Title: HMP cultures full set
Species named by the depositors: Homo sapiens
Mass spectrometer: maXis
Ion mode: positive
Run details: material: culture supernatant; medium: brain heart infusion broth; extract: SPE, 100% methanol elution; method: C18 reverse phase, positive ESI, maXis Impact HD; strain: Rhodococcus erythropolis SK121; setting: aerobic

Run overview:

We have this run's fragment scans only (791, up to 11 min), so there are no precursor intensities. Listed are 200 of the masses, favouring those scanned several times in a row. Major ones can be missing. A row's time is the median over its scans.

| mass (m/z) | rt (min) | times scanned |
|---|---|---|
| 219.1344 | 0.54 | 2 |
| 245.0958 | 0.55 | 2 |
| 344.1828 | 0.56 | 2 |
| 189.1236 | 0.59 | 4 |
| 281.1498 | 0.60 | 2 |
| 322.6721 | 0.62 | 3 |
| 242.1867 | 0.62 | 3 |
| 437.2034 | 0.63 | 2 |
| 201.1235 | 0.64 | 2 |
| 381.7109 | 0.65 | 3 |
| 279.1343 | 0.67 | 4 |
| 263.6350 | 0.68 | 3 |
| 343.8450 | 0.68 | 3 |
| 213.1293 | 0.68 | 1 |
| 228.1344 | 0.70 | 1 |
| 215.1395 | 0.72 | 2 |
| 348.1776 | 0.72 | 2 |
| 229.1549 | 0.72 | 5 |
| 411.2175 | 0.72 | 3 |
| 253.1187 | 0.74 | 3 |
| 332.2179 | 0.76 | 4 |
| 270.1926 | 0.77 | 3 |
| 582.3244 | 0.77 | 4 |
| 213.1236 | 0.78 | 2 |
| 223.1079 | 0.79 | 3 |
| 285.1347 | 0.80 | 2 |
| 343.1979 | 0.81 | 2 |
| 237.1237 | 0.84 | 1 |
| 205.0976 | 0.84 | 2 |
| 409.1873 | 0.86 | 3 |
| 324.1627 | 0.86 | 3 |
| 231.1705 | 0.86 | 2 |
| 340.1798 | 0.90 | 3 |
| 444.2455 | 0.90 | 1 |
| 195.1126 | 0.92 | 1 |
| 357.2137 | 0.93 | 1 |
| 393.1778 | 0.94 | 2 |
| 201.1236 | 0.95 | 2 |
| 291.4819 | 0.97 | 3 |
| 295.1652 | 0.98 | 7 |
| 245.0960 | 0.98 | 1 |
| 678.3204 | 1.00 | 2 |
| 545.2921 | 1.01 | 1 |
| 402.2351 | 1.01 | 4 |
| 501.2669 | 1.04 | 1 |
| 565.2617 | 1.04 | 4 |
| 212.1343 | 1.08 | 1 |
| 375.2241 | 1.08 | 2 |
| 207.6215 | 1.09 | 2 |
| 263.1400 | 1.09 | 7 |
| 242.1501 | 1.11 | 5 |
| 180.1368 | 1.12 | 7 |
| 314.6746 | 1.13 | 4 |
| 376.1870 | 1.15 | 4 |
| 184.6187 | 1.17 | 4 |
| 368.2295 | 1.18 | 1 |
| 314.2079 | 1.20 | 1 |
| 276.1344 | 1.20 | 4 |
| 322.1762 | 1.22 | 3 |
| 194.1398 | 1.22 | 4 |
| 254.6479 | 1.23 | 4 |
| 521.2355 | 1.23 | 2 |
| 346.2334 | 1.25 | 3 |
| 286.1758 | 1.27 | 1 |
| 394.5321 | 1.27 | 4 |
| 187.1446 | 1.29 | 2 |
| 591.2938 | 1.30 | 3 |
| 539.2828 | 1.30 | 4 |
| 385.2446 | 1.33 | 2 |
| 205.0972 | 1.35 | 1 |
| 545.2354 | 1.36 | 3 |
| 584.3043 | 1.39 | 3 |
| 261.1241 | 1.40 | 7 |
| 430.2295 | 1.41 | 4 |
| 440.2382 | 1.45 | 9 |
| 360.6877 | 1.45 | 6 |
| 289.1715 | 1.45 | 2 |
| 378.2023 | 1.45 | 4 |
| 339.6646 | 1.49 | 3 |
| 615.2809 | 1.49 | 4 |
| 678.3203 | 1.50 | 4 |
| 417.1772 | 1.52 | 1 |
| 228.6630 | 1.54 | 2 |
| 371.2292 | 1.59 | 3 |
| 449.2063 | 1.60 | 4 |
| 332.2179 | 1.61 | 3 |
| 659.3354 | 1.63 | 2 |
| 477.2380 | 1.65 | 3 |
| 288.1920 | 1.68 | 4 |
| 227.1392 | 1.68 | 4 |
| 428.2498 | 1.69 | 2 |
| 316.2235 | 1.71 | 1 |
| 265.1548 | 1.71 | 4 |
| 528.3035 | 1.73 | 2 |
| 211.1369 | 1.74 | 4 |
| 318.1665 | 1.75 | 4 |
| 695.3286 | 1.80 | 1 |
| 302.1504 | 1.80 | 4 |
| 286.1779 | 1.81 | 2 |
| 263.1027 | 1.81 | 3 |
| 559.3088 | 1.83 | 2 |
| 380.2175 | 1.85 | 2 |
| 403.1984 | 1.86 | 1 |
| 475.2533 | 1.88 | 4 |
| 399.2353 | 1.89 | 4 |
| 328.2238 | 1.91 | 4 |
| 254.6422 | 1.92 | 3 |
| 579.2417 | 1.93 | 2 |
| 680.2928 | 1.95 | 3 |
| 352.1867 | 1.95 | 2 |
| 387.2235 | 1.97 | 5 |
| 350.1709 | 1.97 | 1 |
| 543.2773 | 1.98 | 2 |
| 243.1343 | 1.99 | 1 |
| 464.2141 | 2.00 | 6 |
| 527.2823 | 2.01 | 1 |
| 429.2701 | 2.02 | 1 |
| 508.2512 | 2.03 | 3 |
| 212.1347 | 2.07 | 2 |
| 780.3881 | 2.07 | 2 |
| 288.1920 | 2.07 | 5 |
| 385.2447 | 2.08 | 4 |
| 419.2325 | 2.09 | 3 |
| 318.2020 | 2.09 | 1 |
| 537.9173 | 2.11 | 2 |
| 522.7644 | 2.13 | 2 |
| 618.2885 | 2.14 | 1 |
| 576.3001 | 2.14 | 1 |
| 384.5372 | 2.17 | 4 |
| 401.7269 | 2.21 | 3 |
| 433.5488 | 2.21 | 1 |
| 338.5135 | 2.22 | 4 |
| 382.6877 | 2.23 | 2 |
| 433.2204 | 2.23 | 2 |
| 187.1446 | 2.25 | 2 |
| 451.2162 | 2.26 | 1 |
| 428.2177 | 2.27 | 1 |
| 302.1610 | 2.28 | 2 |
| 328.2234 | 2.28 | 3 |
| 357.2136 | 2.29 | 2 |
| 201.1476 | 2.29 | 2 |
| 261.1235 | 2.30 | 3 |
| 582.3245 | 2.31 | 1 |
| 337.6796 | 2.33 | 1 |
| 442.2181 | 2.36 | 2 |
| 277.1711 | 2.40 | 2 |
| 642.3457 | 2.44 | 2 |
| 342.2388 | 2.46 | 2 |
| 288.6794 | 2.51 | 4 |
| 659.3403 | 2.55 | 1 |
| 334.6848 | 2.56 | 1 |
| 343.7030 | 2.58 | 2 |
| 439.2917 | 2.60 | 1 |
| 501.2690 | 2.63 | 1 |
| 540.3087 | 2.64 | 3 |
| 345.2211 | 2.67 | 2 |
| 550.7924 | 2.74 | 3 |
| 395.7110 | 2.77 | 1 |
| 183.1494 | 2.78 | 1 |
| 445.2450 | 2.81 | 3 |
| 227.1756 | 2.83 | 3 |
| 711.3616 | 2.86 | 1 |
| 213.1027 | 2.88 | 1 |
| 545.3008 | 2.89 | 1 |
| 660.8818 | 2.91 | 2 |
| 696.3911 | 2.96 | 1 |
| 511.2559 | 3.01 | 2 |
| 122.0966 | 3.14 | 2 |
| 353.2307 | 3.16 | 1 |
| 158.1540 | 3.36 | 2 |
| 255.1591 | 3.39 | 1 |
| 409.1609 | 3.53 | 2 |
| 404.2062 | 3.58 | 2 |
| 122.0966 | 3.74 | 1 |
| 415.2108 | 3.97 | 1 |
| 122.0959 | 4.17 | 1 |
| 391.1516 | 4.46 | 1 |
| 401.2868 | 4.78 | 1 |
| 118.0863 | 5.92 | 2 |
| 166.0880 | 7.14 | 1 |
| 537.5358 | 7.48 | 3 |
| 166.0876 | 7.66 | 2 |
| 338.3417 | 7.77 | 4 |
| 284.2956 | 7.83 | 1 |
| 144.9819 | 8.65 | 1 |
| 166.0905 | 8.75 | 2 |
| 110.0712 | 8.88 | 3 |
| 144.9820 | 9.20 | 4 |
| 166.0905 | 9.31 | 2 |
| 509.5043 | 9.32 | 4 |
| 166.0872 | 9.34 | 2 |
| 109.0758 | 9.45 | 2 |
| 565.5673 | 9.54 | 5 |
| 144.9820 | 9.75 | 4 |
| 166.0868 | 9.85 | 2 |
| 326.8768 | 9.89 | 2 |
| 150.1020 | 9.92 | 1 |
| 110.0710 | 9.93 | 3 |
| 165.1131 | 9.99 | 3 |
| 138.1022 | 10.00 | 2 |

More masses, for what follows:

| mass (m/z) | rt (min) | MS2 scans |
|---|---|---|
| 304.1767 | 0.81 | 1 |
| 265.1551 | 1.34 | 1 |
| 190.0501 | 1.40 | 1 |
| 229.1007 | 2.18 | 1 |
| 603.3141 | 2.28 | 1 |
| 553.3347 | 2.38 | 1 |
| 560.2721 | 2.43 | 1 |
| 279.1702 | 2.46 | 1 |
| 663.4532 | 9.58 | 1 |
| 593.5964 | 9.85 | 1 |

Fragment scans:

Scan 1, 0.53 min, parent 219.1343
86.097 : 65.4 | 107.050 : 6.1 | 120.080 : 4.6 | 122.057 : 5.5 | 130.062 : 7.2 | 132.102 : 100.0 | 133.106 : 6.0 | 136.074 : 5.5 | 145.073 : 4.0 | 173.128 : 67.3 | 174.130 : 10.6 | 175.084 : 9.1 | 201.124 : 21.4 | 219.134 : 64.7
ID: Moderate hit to Serylleucine, C(C)(C)CC(NC(=O)C(N)CO)C(=O)O; C9H18N2O4 as [M+H]+. The formula is firmer than the structure. (Carboxylic acids and derivatives).
Peak formulas, by exact mass:
- 86.097: C5H12N+
- 132.102: C6H14NO2+
- 173.128: C8H17N2O2+
- 201.124: C9H17N2O3+
- 219.134: C9H19N2O4+ (precursor)

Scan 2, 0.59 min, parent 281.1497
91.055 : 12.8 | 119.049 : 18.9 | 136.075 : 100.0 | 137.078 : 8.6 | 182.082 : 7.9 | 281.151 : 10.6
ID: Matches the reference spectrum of Tyrosyl-Valine. Formula C14H20N2O4, ion [M+H]+, structure CC(C)C(NC(=O)C(N)Cc1ccc(O)cc1)C(=O)O. Belongs to Organic acids and derivatives > Carboxylic acids and derivatives.
Peak formulas, by exact mass:
- 91.055: C7H7+ benzyl/tropylium
- 119.049: C8H7O+
- 136.075: C8H10NO+ tyrosine immonium
- 281.151: C14H21N2O4+ (precursor)

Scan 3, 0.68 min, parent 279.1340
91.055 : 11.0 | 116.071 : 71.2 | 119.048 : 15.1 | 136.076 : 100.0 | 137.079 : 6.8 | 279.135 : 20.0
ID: tyrosyl-proline, C14H18N2O4, [M+H]+, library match (level 2). SMILES C(=O)(O)C1CCCN1C(=O)C(N)Cc1ccc(O)cc1. Compound class: Organic acids and derivatives > Carboxylic acids and derivatives.
Peak formulas, by exact mass:
- 91.055: C7H7+ benzyl/tropylium
- 116.071: C5H10NO2+ (piece *N1CCCC1C(=O)O)
- 119.048: C8H7O+
- 136.076: C8H10NO+ tyrosine immonium
- 279.135: C14H19N2O4+ (precursor)

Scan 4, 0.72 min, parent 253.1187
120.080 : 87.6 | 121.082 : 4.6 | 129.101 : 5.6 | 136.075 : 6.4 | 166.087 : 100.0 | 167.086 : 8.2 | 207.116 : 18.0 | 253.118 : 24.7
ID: C12H16N2O4, [M+H]+: Ser-phe or an isomer (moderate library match). NC(CO)C(=O)NC(Cc1ccccc1)C(=O)O. Belongs to Organic acids and derivatives > Carboxylic acids and derivatives.
Peak formulas, by exact mass:
- 136.075: C8H10NO+
- 166.087: C9H12NO2+
- 253.118: C12H17N2O4+ (precursor)

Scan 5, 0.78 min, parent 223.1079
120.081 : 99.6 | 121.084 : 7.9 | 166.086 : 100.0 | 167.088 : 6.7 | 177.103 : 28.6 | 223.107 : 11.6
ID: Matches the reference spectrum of Glycyl-L-phenylalanine. Formula C11H14N2O3, ion [M+H]+, structure NCC(=O)NC(Cc1ccccc1)C(=O)O. Compound class: Carboxylic acids and derivatives.
Peak formulas, by exact mass:
- 166.086: C9H12NO2+ (piece *NC(Cc1ccccc1)C(=O)O)
- 177.103: C10H13N2O+
- 223.107: C11H15N2O3+ (precursor)

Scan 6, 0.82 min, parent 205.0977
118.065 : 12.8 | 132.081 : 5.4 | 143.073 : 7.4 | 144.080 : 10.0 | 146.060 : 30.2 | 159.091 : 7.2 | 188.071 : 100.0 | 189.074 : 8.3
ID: Putatively Tryptophan (C11H12N2O2, [M+H]+): OC(=O)C(N)Cc1c[nH]c2ccccc12 The spectrum does not separate it from O=C(O)CNCc1c[nH]c2ccccc12. (Organoheterocyclic compounds > Indoles and derivatives).
Peak formulas, by exact mass:
- 118.065: C8H8N+
- 132.081: C9H10N+
- 144.080: C10H10N+
- 146.060: C9H8NO+
- 159.091: C10H11N2+
- 188.071: C11H10NO2+

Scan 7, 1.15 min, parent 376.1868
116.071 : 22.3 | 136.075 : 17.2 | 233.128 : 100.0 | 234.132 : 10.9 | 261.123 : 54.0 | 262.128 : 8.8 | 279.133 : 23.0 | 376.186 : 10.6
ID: [M+H]+ of C19H25N3O5; probably Pro-Tyr-Pro, O=C(NC(Cc1ccc(O)cc1)C(=O)N1CCCC1C(=O)O)C1CCCN1 or a near isomer. Estimated probability 0.74.
Peak formulas, by exact mass:
- 116.071: C5H10NO2+
- 136.075: C8H10NO+
- 233.128: C13H17N2O2+
- 261.123: C14H17N2O3+
- 279.133: C14H19N2O4+
- 376.186: C19H26N3O5+ (precursor)

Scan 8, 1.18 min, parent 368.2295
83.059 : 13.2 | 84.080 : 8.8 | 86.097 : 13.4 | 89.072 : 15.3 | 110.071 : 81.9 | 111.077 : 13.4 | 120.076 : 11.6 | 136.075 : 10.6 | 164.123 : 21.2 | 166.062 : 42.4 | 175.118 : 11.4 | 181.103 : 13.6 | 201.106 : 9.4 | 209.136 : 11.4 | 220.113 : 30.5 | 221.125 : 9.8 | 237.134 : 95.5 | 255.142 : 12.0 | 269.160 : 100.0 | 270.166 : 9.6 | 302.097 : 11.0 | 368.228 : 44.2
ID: Tentatively CC(C)CC(NC(=O)C(Cc1cnc[nH]1)NC(=O)C(N)C(C)C)C(=O)O or a related isomer (C17H29N5O4, [M+H]+). Estimated probability 0.52. Class: Polypeptides.
Peak formulas, by exact mass:
- 83.059: C4H7N2+
- 84.080: C5H10N+
- 86.097: C5H12N+
- 110.071: C5H8N3+
- 136.075: C8H10NO+
- 166.062: C7H8N3O2+
- 175.118: C6H15N4O2+
- 221.125: C7H17N4O4+
- 237.134: C11H17N4O2+
- 269.160: C12H21N4O3+
- 368.228: C17H30N5O4+ (precursor)
Structure candidates for C17H29N5O4 [M+H]+, most likely first:
- CCC(C)C(NC(=O)C(Cc1cnc[nH]1)NC(=O)C(N)C(C)C)C(=O)O: 12%
- CC(C)CC(NC(=O)C(Cc1cnc[nH]1)NC(=O)C(N)C(C)C)C(=O)O: 12%
- something else: 76%

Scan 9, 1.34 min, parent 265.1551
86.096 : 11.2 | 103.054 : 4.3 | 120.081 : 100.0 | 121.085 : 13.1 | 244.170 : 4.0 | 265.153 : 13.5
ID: [M+H]+ of C14H20N2O3: Phenylalanylvaline, CC(C)C(NC(=O)C(N)Cc1ccccc1)C(=O)O, or an isomer much like it. Estimated probability 0.90. Class: Carboxylic acids and derivatives.
Peak formulas, by exact mass:
- 86.096: C5H12N+
- 103.054: C8H7+
- 265.153: C14H21N2O3+ (precursor)

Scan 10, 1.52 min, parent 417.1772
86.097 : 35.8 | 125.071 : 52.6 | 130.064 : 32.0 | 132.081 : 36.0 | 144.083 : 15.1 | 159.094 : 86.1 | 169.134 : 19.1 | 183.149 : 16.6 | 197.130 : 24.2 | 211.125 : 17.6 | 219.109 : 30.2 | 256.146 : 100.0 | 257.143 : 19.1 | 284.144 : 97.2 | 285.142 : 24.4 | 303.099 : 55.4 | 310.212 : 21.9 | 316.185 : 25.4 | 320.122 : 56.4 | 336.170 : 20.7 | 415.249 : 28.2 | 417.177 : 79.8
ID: [M+H]+ of C20H24N4O6; probably O=C(O)CC(NC(=O)C(Cc1c[nH]c2ccccc12)NC(=O)C1CCCN1)C(=O)O or a near isomer. Estimated probability 0.76.
Peak formulas, by exact mass:
- 86.097: C5H12N+
- 125.071: C6H9N2O+
- 130.064: C9H8N+
- 132.081: C9H10N+
- 169.134: C9H17N2O+
- 183.149: C10H19N2O+
- 197.130: C10H17N2O2+
- 219.109: C7H15N4O4+
- 257.143: C16H19NO2+•
- 303.099: C15H15N2O5+
- 320.122: C15H18N3O5+
- 417.177: C20H25N4O6+ (precursor)

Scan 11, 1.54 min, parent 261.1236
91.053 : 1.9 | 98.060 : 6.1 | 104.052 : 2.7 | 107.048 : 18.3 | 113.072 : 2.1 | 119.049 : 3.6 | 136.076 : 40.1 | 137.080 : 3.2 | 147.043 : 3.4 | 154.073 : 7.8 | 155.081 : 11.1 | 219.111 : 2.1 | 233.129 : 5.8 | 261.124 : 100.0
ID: Tentative: cyclo(tyrosyl-prolyl) (C14H16N2O3, [M+H]+), OC1=NC(Cc2ccc(O)cc2)C(=O)N2CCCC12, or a close isomer. Compound class: Organic acids and derivatives > Carboxylic acids and derivatives.
Peak formulas, by exact mass:
- 91.053: C7H7+
- 98.060: C5H8NO+
- 107.048: C7H7O+
- 113.072: C5H9N2O+
- 119.049: C8H7O+
- 136.076: C8H10NO+
- 147.043: C9H7O2+
- 154.073: C7H10N2O2+•
- 155.081: C7H11N2O2+
- 233.129: C13H17N2O2+
- 261.124: C14H17N2O3+ (precursor)

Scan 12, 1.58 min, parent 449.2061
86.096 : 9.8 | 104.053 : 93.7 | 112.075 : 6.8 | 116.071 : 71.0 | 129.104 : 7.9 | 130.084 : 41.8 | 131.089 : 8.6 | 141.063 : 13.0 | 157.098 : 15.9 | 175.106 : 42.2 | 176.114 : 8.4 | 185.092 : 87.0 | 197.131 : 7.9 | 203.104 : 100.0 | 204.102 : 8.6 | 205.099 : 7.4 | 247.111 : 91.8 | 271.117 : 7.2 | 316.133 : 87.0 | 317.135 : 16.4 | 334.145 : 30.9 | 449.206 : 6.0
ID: [M+H]+ of C18H32N4O7S; probably CSCCC(NC(=O)C(NC(=O)C(N)C(C)O)C(C)O)C(=O)N1CCCC1C(=O)O or a near isomer. Estimated probability 0.77. Class: Carboxylic acids and derivatives.
Peak formulas, by exact mass:
- 86.096: C5H12N+
- 104.053: C4H10NS+
- 112.075: C6H10NO+
- 116.071: C5H10NO2+
- 175.106: C7H15N2O3+
- 185.092: C8H13N2O3+
- 203.104: C8H15N2O4+
- 204.102: C12H14NO2+
- 205.099: C8H17N2O2S+
- 247.111: C10H19N2O3S+
- 271.117: C13H19O6+
- 316.133: C13H22N3O4S+
- 449.206: C18H33N4O7S+ (precursor)

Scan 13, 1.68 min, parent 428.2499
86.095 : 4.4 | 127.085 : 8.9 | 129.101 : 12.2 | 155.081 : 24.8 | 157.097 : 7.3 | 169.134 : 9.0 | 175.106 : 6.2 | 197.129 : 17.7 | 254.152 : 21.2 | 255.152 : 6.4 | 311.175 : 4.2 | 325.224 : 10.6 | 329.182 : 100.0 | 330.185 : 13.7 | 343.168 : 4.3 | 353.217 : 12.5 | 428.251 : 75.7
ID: [M+H]+ of C19H33N5O6; probably CC(C)C(N)C(=O)N1CCCC1C(=O)NCC(=O)NC(C(=O)NCC(=O)O)C(C)C or a near isomer. Estimated probability 0.75. Class: Polypeptides.
Peak formulas, by exact mass:
- 155.081: C7H11N2O2+
- 157.097: C7H13N2O2+
- 169.134: C9H17N2O+
- 197.129: C10H17N2O2+
- 254.152: C17H20NO+
- 325.224: C16H29N4O3+
- 329.182: C14H25N4O5+
- 353.217: C17H29N4O4+
- 428.251: C19H34N5O6+ (precursor)

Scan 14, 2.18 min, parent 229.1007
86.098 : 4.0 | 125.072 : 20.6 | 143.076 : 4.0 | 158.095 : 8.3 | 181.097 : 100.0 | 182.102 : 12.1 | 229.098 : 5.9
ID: Tentatively cyclo(methionylpropyl), CSCCC1NC(=O)C2CCCN2C1=O or a related isomer (C10H16N2O2S, [M+H]+). Estimated probability 0.58. Class: Carboxylic acids and derivatives. A better scan would help confirm this.
Peak formulas, by exact mass:
- 125.072: C6H9N2O+
- 181.097: C9H13N2O2+
- 229.098: C10H17N2O2S+ (precursor)

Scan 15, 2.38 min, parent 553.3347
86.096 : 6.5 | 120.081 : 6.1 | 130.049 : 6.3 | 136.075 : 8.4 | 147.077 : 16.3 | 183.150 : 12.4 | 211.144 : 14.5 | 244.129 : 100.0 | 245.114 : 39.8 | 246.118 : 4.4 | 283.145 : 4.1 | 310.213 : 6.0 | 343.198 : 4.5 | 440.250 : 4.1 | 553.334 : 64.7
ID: Tentatively CC(C)CC(N)C(=O)N1CCCC1C(=O)NC(C(=O)N1CCCC1C(=O)NC(CCC(N)=O)C(=O)O)C(C)C or a related isomer (C26H44N6O7, [M+H]+). Estimated probability 0.58.
Peak formulas, by exact mass:
- 86.096: C5H12N+
- 130.049: C5H8NO3+
- 136.075: C8H10NO+
- 147.077: C5H11N2O3+
- 183.150: C10H19N2O+
- 211.144: C11H19N2O2+
- 244.129: C10H18N3O4+
- 283.145: C17H19N2O2+
- 310.213: C16H28N3O3+
- 343.198: C15H27N4O5+
- 440.250: C20H34N5O6+
- 553.334: C26H45N6O7+ (precursor)

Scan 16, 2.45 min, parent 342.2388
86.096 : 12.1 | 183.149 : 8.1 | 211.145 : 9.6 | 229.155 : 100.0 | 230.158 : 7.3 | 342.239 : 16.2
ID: diprotin A, C17H31N3O4, [M+H]+, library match (level 2). SMILES CCC(C)C(N)C(=O)N1CCCC1C(=O)NC(C(=O)O)C(C)CC A positional isomer or stereoisomer could give the same spectrum. (Organic acids and derivatives > Carboxylic acids and derivatives).
Peak formulas, by exact mass:
- 86.096: C5H12N+
- 183.149: C10H19N2O+
- 211.145: C11H19N2O2+
- 229.155: C11H21N2O3+
- 342.239: C17H32N3O4+ (precursor)

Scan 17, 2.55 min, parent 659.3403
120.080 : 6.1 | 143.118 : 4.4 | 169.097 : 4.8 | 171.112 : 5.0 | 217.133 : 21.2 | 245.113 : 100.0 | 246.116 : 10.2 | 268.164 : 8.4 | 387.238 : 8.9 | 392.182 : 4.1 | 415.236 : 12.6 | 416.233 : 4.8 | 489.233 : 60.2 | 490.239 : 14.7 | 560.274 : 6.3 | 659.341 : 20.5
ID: [M+H]+ of C32H46N6O9; probably CC(NC(=O)C(N)C(C)C)C(=O)N1CCCC1C(=O)NC(Cc1ccccc1)C(=O)N1CCCC1C(=O)NC(CCC(=O)O)C(=O)O or a near isomer. Estimated probability 0.78. Class: Carboxylic acids and derivatives.
Peak formulas, by exact mass:
- 143.118: C7H15N2O+
- 169.097: C8H13N2O2+
- 171.112: C8H15N2O2+
- 217.133: C13H17N2O+
- 268.164: C13H22N3O3+
- 392.182: C19H26N3O6+
- 659.341: C32H47N6O9+ (precursor)

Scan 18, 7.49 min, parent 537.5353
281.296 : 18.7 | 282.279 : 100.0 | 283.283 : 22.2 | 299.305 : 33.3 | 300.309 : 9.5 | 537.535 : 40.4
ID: Tentatively N-[2-(hexadecanoylamino)ethyl]hexadecanamide, CCCCCCCCCCCCCCCC(=O)NCCNC(=O)CCCCCCCCCCCCCCC or a related isomer (C34H68N2O2, [M+H]+). Estimated probability 0.68. Class: Fatty Acyls.
Peak formulas, by exact mass:
- 281.296: C18H37N2+
- 282.279: C18H36NO+
- 299.305: C18H39N2O+
- 537.535: C34H69N2O2+ (precursor)

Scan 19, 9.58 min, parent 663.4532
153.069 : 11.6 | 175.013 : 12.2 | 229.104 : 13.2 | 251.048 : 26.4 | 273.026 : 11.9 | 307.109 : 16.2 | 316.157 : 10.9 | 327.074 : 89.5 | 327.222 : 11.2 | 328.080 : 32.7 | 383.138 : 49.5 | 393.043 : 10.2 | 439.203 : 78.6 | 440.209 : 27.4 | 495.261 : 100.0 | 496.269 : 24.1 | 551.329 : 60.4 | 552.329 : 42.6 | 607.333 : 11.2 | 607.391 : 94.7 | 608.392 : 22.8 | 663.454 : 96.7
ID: Likely Tris(2,4-di-tert-butylphenyl)phosphate, CC(C)(C)c1ccc(OP(=O)(Oc2ccc(C(C)(C)C)cc2C(C)(C)C)Oc2ccc(C(C)(C)C)cc2C(C)(C)C)c(C(C)(C)C)c1 (C42H63O4P, [M+H]+). Estimated probability 0.80. Class: Organic phosphoric acids and derivatives.
Peak formulas, by exact mass:
- 153.069: C12H9+
- 383.138: C22H24O4P+
- 439.203: C26H32O4P+
- 551.329: C34H48O4P+
- 607.391: C38H56O4P+
- 663.454: C42H64O4P+ (precursor)
Structure candidates for C42H63O4P [M+H]+, most likely first:
- Tris(2,4-di-tert-butylphenyl)phosphate, CC(C)(C)c1ccc(OP(=O)(Oc2ccc(C(C)(C)C)cc2C(C)(C)C)Oc2ccc(C(C)(C)C)cc2C(C)(C)C)c(C(C)(C)C)c1: 80%
- something else: 20%

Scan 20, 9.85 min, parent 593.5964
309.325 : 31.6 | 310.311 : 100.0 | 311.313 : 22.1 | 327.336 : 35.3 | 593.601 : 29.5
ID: [M+H]+ of C38H76N2O2; probably CCCCCCCCCCCCCCCCCC(=O)NCCNC(=O)CCCCCCCCCCCCCCCCC or a near isomer. Estimated probability 0.73. Class: Fatty Acyls.
Peak formulas, by exact mass:
- 309.325: C20H41N2+
- 310.311: C20H40NO+
- 327.336: C20H43N2O+
- 593.601: C38H77N2O2+ (precursor)

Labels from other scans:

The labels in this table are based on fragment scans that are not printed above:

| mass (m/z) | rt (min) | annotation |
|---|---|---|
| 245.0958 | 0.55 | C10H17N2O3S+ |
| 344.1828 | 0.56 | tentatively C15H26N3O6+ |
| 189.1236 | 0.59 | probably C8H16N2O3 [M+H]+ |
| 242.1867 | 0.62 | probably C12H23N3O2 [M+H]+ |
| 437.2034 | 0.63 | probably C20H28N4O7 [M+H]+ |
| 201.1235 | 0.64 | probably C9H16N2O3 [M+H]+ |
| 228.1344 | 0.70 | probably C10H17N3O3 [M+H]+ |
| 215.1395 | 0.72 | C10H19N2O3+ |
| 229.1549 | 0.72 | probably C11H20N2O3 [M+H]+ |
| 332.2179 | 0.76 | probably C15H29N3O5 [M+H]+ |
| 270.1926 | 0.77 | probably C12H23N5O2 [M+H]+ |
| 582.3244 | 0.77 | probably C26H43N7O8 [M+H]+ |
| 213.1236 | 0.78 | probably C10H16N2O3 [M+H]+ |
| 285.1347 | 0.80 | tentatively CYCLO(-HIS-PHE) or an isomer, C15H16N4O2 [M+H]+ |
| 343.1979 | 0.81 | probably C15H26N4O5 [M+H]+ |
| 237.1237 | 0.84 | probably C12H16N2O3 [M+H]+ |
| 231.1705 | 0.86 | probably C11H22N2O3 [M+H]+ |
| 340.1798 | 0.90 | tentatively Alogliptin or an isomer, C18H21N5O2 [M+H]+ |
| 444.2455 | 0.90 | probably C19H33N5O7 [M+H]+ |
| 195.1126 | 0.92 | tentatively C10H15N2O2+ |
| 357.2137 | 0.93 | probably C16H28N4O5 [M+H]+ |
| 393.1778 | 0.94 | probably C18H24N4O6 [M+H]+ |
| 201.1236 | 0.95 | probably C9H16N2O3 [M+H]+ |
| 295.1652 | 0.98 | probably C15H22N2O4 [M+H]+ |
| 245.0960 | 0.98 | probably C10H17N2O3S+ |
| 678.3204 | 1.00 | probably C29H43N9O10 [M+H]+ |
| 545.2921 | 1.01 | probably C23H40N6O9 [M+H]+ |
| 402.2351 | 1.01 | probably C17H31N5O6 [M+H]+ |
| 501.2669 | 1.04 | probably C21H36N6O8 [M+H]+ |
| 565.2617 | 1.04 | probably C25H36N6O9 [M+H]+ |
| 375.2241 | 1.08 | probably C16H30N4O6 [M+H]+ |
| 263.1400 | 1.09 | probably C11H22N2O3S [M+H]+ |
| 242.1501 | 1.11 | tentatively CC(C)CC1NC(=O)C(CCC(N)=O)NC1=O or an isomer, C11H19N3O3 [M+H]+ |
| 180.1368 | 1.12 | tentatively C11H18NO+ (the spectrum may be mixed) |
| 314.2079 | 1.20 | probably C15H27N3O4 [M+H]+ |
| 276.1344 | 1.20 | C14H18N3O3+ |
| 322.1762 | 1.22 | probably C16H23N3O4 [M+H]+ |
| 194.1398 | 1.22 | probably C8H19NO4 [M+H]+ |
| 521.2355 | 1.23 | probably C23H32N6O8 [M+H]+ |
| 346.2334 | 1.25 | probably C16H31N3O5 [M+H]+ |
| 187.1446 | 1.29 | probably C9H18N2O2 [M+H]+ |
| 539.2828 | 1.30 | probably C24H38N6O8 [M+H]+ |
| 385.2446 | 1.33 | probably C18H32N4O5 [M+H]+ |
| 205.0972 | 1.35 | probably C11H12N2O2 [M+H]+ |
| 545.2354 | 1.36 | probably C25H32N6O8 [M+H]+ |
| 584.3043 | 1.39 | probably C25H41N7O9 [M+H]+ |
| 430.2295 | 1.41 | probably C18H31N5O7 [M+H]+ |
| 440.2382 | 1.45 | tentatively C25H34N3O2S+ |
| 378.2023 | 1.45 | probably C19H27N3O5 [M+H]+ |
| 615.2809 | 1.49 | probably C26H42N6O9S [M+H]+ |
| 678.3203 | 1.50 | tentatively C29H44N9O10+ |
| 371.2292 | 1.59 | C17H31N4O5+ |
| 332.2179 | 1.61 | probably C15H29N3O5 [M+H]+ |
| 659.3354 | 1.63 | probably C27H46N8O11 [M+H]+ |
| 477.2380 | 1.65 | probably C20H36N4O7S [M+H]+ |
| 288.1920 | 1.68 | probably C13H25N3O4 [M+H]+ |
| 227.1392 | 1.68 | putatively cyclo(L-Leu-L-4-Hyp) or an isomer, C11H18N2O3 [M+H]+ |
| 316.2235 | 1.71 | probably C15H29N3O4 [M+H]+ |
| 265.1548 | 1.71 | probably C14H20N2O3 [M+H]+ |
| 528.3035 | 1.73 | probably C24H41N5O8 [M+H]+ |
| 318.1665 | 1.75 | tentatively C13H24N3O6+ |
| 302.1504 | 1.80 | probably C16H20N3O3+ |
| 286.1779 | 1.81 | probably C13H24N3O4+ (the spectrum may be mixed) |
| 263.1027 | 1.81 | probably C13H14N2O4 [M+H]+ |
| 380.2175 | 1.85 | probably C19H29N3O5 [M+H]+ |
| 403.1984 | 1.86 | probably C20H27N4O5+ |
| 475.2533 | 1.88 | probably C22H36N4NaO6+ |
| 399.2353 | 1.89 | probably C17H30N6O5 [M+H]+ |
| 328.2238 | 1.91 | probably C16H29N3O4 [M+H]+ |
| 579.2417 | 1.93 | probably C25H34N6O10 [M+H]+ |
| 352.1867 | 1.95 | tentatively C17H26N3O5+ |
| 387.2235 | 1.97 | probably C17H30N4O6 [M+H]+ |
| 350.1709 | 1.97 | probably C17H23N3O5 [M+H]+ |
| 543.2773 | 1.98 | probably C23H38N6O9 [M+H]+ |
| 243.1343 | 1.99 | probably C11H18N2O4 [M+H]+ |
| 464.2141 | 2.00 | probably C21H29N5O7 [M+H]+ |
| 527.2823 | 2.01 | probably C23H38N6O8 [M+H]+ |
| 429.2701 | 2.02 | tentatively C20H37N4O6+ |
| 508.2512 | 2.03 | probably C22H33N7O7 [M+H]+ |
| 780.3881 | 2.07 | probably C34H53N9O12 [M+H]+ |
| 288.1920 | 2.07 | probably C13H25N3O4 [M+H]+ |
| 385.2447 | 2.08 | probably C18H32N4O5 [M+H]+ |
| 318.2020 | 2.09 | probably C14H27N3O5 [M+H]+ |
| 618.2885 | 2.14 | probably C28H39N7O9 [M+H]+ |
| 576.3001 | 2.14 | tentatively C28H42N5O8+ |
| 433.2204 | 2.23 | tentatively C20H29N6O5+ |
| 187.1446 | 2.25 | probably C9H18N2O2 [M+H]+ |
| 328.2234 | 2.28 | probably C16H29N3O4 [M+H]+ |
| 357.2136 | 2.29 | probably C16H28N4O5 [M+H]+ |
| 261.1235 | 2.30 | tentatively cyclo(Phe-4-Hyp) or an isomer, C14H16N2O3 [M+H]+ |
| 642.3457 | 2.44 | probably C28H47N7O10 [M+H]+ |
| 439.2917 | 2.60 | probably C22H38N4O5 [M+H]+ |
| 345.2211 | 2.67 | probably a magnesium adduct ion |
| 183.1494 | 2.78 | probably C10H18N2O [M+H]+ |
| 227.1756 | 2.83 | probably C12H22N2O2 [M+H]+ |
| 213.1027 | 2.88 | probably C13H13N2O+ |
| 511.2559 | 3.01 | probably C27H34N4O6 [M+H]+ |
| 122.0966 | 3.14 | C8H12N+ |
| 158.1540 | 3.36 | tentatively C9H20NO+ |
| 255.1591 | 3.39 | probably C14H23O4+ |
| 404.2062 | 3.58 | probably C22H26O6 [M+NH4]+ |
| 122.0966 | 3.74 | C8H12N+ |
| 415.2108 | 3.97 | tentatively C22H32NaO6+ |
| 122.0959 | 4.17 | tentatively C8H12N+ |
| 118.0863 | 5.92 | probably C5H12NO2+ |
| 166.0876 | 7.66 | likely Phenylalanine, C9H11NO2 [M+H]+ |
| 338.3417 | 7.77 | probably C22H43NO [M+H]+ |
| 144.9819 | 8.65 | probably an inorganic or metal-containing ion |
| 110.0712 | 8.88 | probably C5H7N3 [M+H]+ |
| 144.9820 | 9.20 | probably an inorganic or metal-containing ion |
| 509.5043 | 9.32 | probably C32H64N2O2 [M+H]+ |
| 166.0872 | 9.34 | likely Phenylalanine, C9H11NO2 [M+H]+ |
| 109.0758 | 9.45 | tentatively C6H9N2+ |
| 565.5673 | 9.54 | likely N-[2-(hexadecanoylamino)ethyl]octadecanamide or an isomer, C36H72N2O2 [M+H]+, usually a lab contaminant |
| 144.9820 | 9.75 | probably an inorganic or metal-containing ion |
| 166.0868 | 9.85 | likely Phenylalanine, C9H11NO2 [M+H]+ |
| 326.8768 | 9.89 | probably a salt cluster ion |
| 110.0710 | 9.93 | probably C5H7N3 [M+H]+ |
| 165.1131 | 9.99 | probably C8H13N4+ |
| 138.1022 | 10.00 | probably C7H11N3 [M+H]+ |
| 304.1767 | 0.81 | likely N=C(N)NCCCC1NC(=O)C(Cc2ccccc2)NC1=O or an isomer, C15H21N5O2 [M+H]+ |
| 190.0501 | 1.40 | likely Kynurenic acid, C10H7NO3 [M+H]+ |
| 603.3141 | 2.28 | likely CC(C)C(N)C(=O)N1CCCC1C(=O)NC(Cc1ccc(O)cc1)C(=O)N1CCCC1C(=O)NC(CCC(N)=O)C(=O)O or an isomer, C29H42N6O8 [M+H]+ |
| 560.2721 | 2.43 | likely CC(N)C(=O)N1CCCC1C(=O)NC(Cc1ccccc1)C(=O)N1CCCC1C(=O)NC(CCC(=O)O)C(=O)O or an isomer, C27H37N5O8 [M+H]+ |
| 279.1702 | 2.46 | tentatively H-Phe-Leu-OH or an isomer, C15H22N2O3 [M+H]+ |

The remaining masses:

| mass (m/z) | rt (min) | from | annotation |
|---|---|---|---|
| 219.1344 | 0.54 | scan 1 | tentatively Serylleucine or an isomer, C9H18N2O4 [M+H]+ |
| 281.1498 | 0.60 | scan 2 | putatively Tyrosyl-Valine, C14H20N2O4 [M+H]+ |
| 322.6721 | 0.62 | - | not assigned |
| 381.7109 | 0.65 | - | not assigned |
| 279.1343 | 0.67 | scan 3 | putatively tyrosyl-proline, C14H18N2O4 [M+H]+ |
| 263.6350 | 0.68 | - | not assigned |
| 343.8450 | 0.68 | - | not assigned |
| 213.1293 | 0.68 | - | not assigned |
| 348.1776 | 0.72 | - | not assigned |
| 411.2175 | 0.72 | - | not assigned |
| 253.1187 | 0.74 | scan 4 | tentatively Ser-phe or an isomer, C12H16N2O4 [M+H]+ |
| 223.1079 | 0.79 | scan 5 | putatively Glycyl-L-phenylalanine, C11H14N2O3 [M+H]+ |
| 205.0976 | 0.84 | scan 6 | putatively Tryptophan or an isomer, C11H12N2O2 [M+H]+ |
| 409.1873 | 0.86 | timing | probably [2M+H]+ of the molecule that gives 205.0976 (putatively Tryptophan or an isomer) |
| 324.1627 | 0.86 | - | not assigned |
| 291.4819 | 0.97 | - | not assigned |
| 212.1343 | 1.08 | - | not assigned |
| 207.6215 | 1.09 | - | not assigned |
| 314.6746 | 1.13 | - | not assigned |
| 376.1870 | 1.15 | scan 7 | likely Pro-Tyr-Pro or an isomer, C19H25N3O5 [M+H]+ |
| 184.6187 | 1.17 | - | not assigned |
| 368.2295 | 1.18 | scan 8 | tentatively CC(C)CC(NC(=O)C(Cc1cnc[nH]1)NC(=O)C(N)C(C)C)C(=O)O or an isomer, C17H29N5O4 [M+H]+ |
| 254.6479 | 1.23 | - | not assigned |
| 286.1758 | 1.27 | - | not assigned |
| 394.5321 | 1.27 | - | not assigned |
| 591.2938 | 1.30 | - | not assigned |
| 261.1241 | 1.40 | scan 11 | tentatively cyclo(tyrosyl-prolyl) or an isomer, C14H16N2O3 [M+H]+ |
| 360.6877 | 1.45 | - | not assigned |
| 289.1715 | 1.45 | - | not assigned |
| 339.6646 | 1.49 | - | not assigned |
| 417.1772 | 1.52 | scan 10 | likely O=C(O)CC(NC(=O)C(Cc1c[nH]c2ccccc12)NC(=O)C1CCCN1)C(=O)O or an isomer, C20H24N4O6 [M+H]+ |
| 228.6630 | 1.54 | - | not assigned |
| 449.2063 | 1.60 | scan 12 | likely CSCCC(NC(=O)C(NC(=O)C(N)C(C)O)C(C)O)C(=O)N1CCCC1C(=O)O or an isomer, C18H32N4O7S [M+H]+ |
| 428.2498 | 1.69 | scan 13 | likely CC(C)C(N)C(=O)N1CCCC1C(=O)NCC(=O)NC(C(=O)NCC(=O)O)C(C)C or an isomer, C19H33N5O6 [M+H]+ |
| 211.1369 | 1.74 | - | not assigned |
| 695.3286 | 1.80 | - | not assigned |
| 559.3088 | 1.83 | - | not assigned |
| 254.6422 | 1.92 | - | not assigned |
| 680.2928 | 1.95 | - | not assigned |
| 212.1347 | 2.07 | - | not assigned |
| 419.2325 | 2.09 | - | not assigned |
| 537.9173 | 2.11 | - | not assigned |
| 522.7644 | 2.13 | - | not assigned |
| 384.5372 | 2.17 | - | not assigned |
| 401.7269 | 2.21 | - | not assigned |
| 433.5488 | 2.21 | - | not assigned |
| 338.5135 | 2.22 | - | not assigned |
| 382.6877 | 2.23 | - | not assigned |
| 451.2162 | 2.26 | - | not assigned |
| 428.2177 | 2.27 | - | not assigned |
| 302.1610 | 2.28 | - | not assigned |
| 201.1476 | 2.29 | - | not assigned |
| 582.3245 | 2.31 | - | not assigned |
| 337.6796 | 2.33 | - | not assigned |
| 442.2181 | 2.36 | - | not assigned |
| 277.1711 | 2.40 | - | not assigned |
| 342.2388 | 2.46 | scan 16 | putatively diprotin A or an isomer, C17H31N3O4 [M+H]+ |
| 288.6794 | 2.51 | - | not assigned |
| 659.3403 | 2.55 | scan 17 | likely CC(NC(=O)C(N)C(C)C)C(=O)N1CCCC1C(=O)NC(Cc1ccccc1)C(=O)N1CCCC1C(=O)NC(CCC(=O)O)C(=O)O or an isomer, C32H46N6O9 [M+H]+ |
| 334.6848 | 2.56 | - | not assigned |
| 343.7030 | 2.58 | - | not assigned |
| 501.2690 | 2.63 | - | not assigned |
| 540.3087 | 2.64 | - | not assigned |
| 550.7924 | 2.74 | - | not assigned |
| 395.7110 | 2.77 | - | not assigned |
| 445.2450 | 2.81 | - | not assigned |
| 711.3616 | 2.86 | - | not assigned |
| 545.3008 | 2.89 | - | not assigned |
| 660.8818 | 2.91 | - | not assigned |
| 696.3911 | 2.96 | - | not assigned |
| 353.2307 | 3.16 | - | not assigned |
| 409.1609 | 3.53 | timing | probably [M+Na]+ of the molecule that gives 404.2062 (C22H26O6) |
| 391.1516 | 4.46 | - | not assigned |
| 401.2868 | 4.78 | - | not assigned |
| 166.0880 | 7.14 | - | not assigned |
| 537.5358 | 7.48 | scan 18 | tentatively N-[2-(hexadecanoylamino)ethyl]hexadecanamide or an isomer, C34H68N2O2 [M+H]+, usually a lab contaminant |
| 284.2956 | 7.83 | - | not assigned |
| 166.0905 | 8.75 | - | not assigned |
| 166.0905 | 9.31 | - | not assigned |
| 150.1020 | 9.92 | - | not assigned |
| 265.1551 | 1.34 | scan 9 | Phenylalanylvaline or an isomer, C14H20N2O3 [M+H]+ |
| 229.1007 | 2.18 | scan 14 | tentatively cyclo(methionylpropyl) or an isomer, C10H16N2O2S [M+H]+ |
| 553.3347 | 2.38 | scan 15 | tentatively CC(C)CC(N)C(=O)N1CCCC1C(=O)NC(C(=O)N1CCCC1C(=O)NC(CCC(N)=O)C(=O)O)C(C)C or an isomer, C26H44N6O7 [M+H]+ |
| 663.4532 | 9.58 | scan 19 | likely Tris(2,4-di-tert-butylphenyl)phosphate, C42H63O4P [M+H]+, usually a lab contaminant |
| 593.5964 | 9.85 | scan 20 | likely CCCCCCCCCCCCCCCCCC(=O)NCCNC(=O)CCCCCCCCCCCCCCCCC or an isomer, C38H76N2O2 [M+H]+, usually a lab contaminant |

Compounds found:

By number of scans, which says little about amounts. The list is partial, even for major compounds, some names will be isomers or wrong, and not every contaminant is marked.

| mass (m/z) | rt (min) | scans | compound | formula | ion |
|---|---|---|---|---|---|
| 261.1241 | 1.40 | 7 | tentatively cyclo(tyrosyl-prolyl) or an isomer | C14H16N2O3 | [M+H]+ |
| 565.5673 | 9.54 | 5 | likely N-[2-(hexadecanoylamino)ethyl]octadecanamide or an isomer, usually a lab contaminant | C36H72N2O2 | [M+H]+ |
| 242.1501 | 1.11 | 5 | tentatively CC(C)CC1NC(=O)C(CCC(N)=O)NC1=O or an isomer | C11H19N3O3 | [M+H]+ |
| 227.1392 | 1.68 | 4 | putatively cyclo(L-Leu-L-4-Hyp) or an isomer | C11H18N2O3 | [M+H]+ |
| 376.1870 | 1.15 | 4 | likely Pro-Tyr-Pro or an isomer | C19H25N3O5 | [M+H]+ |
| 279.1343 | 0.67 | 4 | putatively tyrosyl-proline | C14H18N2O4 | [M+H]+ |
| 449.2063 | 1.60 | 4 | likely CSCCC(NC(=O)C(NC(=O)C(N)C(C)O)C(C)O)C(=O)N1CCCC1C(=O)O or an isomer | C18H32N4O7S | [M+H]+ |
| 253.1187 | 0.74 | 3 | tentatively Ser-phe or an isomer | C12H16N2O4 | [M+H]+ |
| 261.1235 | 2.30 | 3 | tentatively cyclo(Phe-4-Hyp) or an isomer | C14H16N2O3 | [M+H]+ |
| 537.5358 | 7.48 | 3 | tentatively N-[2-(hexadecanoylamino)ethyl]hexadecanamide or an isomer, usually a lab contaminant | C34H68N2O2 | [M+H]+ |
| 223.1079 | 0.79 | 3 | putatively Glycyl-L-phenylalanine | C11H14N2O3 | [M+H]+ |
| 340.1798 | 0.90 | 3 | tentatively Alogliptin or an isomer | C18H21N5O2 | [M+H]+ |
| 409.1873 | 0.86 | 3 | putatively Tryptophan or an isomer | C11H12N2O2 | probably [2M+H]+ |
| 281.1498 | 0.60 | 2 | putatively Tyrosyl-Valine | C14H20N2O4 | [M+H]+ |
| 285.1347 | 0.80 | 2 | tentatively CYCLO(-HIS-PHE) or an isomer | C15H16N4O2 | [M+H]+ |
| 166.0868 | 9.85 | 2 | likely Phenylalanine | C9H11NO2 | [M+H]+ |
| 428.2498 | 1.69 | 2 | likely CC(C)C(N)C(=O)N1CCCC1C(=O)NCC(=O)NC(C(=O)NCC(=O)O)C(C)C or an isomer | C19H33N5O6 | [M+H]+ |
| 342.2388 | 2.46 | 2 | putatively diprotin A or an isomer | C17H31N3O4 | [M+H]+ |
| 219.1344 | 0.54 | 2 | tentatively Serylleucine or an isomer | C9H18N2O4 | [M+H]+ |
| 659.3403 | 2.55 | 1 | likely CC(NC(=O)C(N)C(C)C)C(=O)N1CCCC1C(=O)NC(Cc1ccccc1)C(=O)N1CCCC1C(=O)NC(CCC(=O)O)C(=O)O or an isomer | C32H46N6O9 | [M+H]+ |
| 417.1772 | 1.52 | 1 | likely O=C(O)CC(NC(=O)C(Cc1c[nH]c2ccccc12)NC(=O)C1CCCN1)C(=O)O or an isomer | C20H24N4O6 | [M+H]+ |
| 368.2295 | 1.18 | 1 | tentatively CC(C)CC(NC(=O)C(Cc1cnc[nH]1)NC(=O)C(N)C(C)C)C(=O)O or an isomer | C17H29N5O4 | [M+H]+ |
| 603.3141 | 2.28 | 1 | likely CC(C)C(N)C(=O)N1CCCC1C(=O)NC(Cc1ccc(O)cc1)C(=O)N1CCCC1C(=O)NC(CCC(N)=O)C(=O)O or an isomer | C29H42N6O8 | [M+H]+ |
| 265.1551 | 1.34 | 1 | Phenylalanylvaline or an isomer | C14H20N2O3 | [M+H]+ |
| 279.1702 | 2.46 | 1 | tentatively H-Phe-Leu-OH or an isomer | C15H22N2O3 | [M+H]+ |
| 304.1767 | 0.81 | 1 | likely N=C(N)NCCCC1NC(=O)C(Cc2ccccc2)NC1=O or an isomer | C15H21N5O2 | [M+H]+ |
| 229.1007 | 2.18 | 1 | tentatively cyclo(methionylpropyl) or an isomer | C10H16N2O2S | [M+H]+ |
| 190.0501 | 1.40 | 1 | likely Kynurenic acid | C10H7NO3 | [M+H]+ |
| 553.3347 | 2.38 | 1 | tentatively CC(C)CC(N)C(=O)N1CCCC1C(=O)NC(C(=O)N1CCCC1C(=O)NC(CCC(N)=O)C(=O)O)C(C)C or an isomer | C26H44N6O7 | [M+H]+ |
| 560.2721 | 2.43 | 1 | likely CC(N)C(=O)N1CCCC1C(=O)NC(Cc1ccccc1)C(=O)N1CCCC1C(=O)NC(CCC(=O)O)C(=O)O or an isomer | C27H37N5O8 | [M+H]+ |
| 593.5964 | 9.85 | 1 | likely CCCCCCCCCCCCCCCCCC(=O)NCCNC(=O)CCCCCCCCCCCCCCCCC or an isomer, usually a lab contaminant | C38H76N2O2 | [M+H]+ |
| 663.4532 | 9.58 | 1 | likely Tris(2,4-di-tert-butylphenyl)phosphate, usually a lab contaminant | C42H63O4P | [M+H]+ |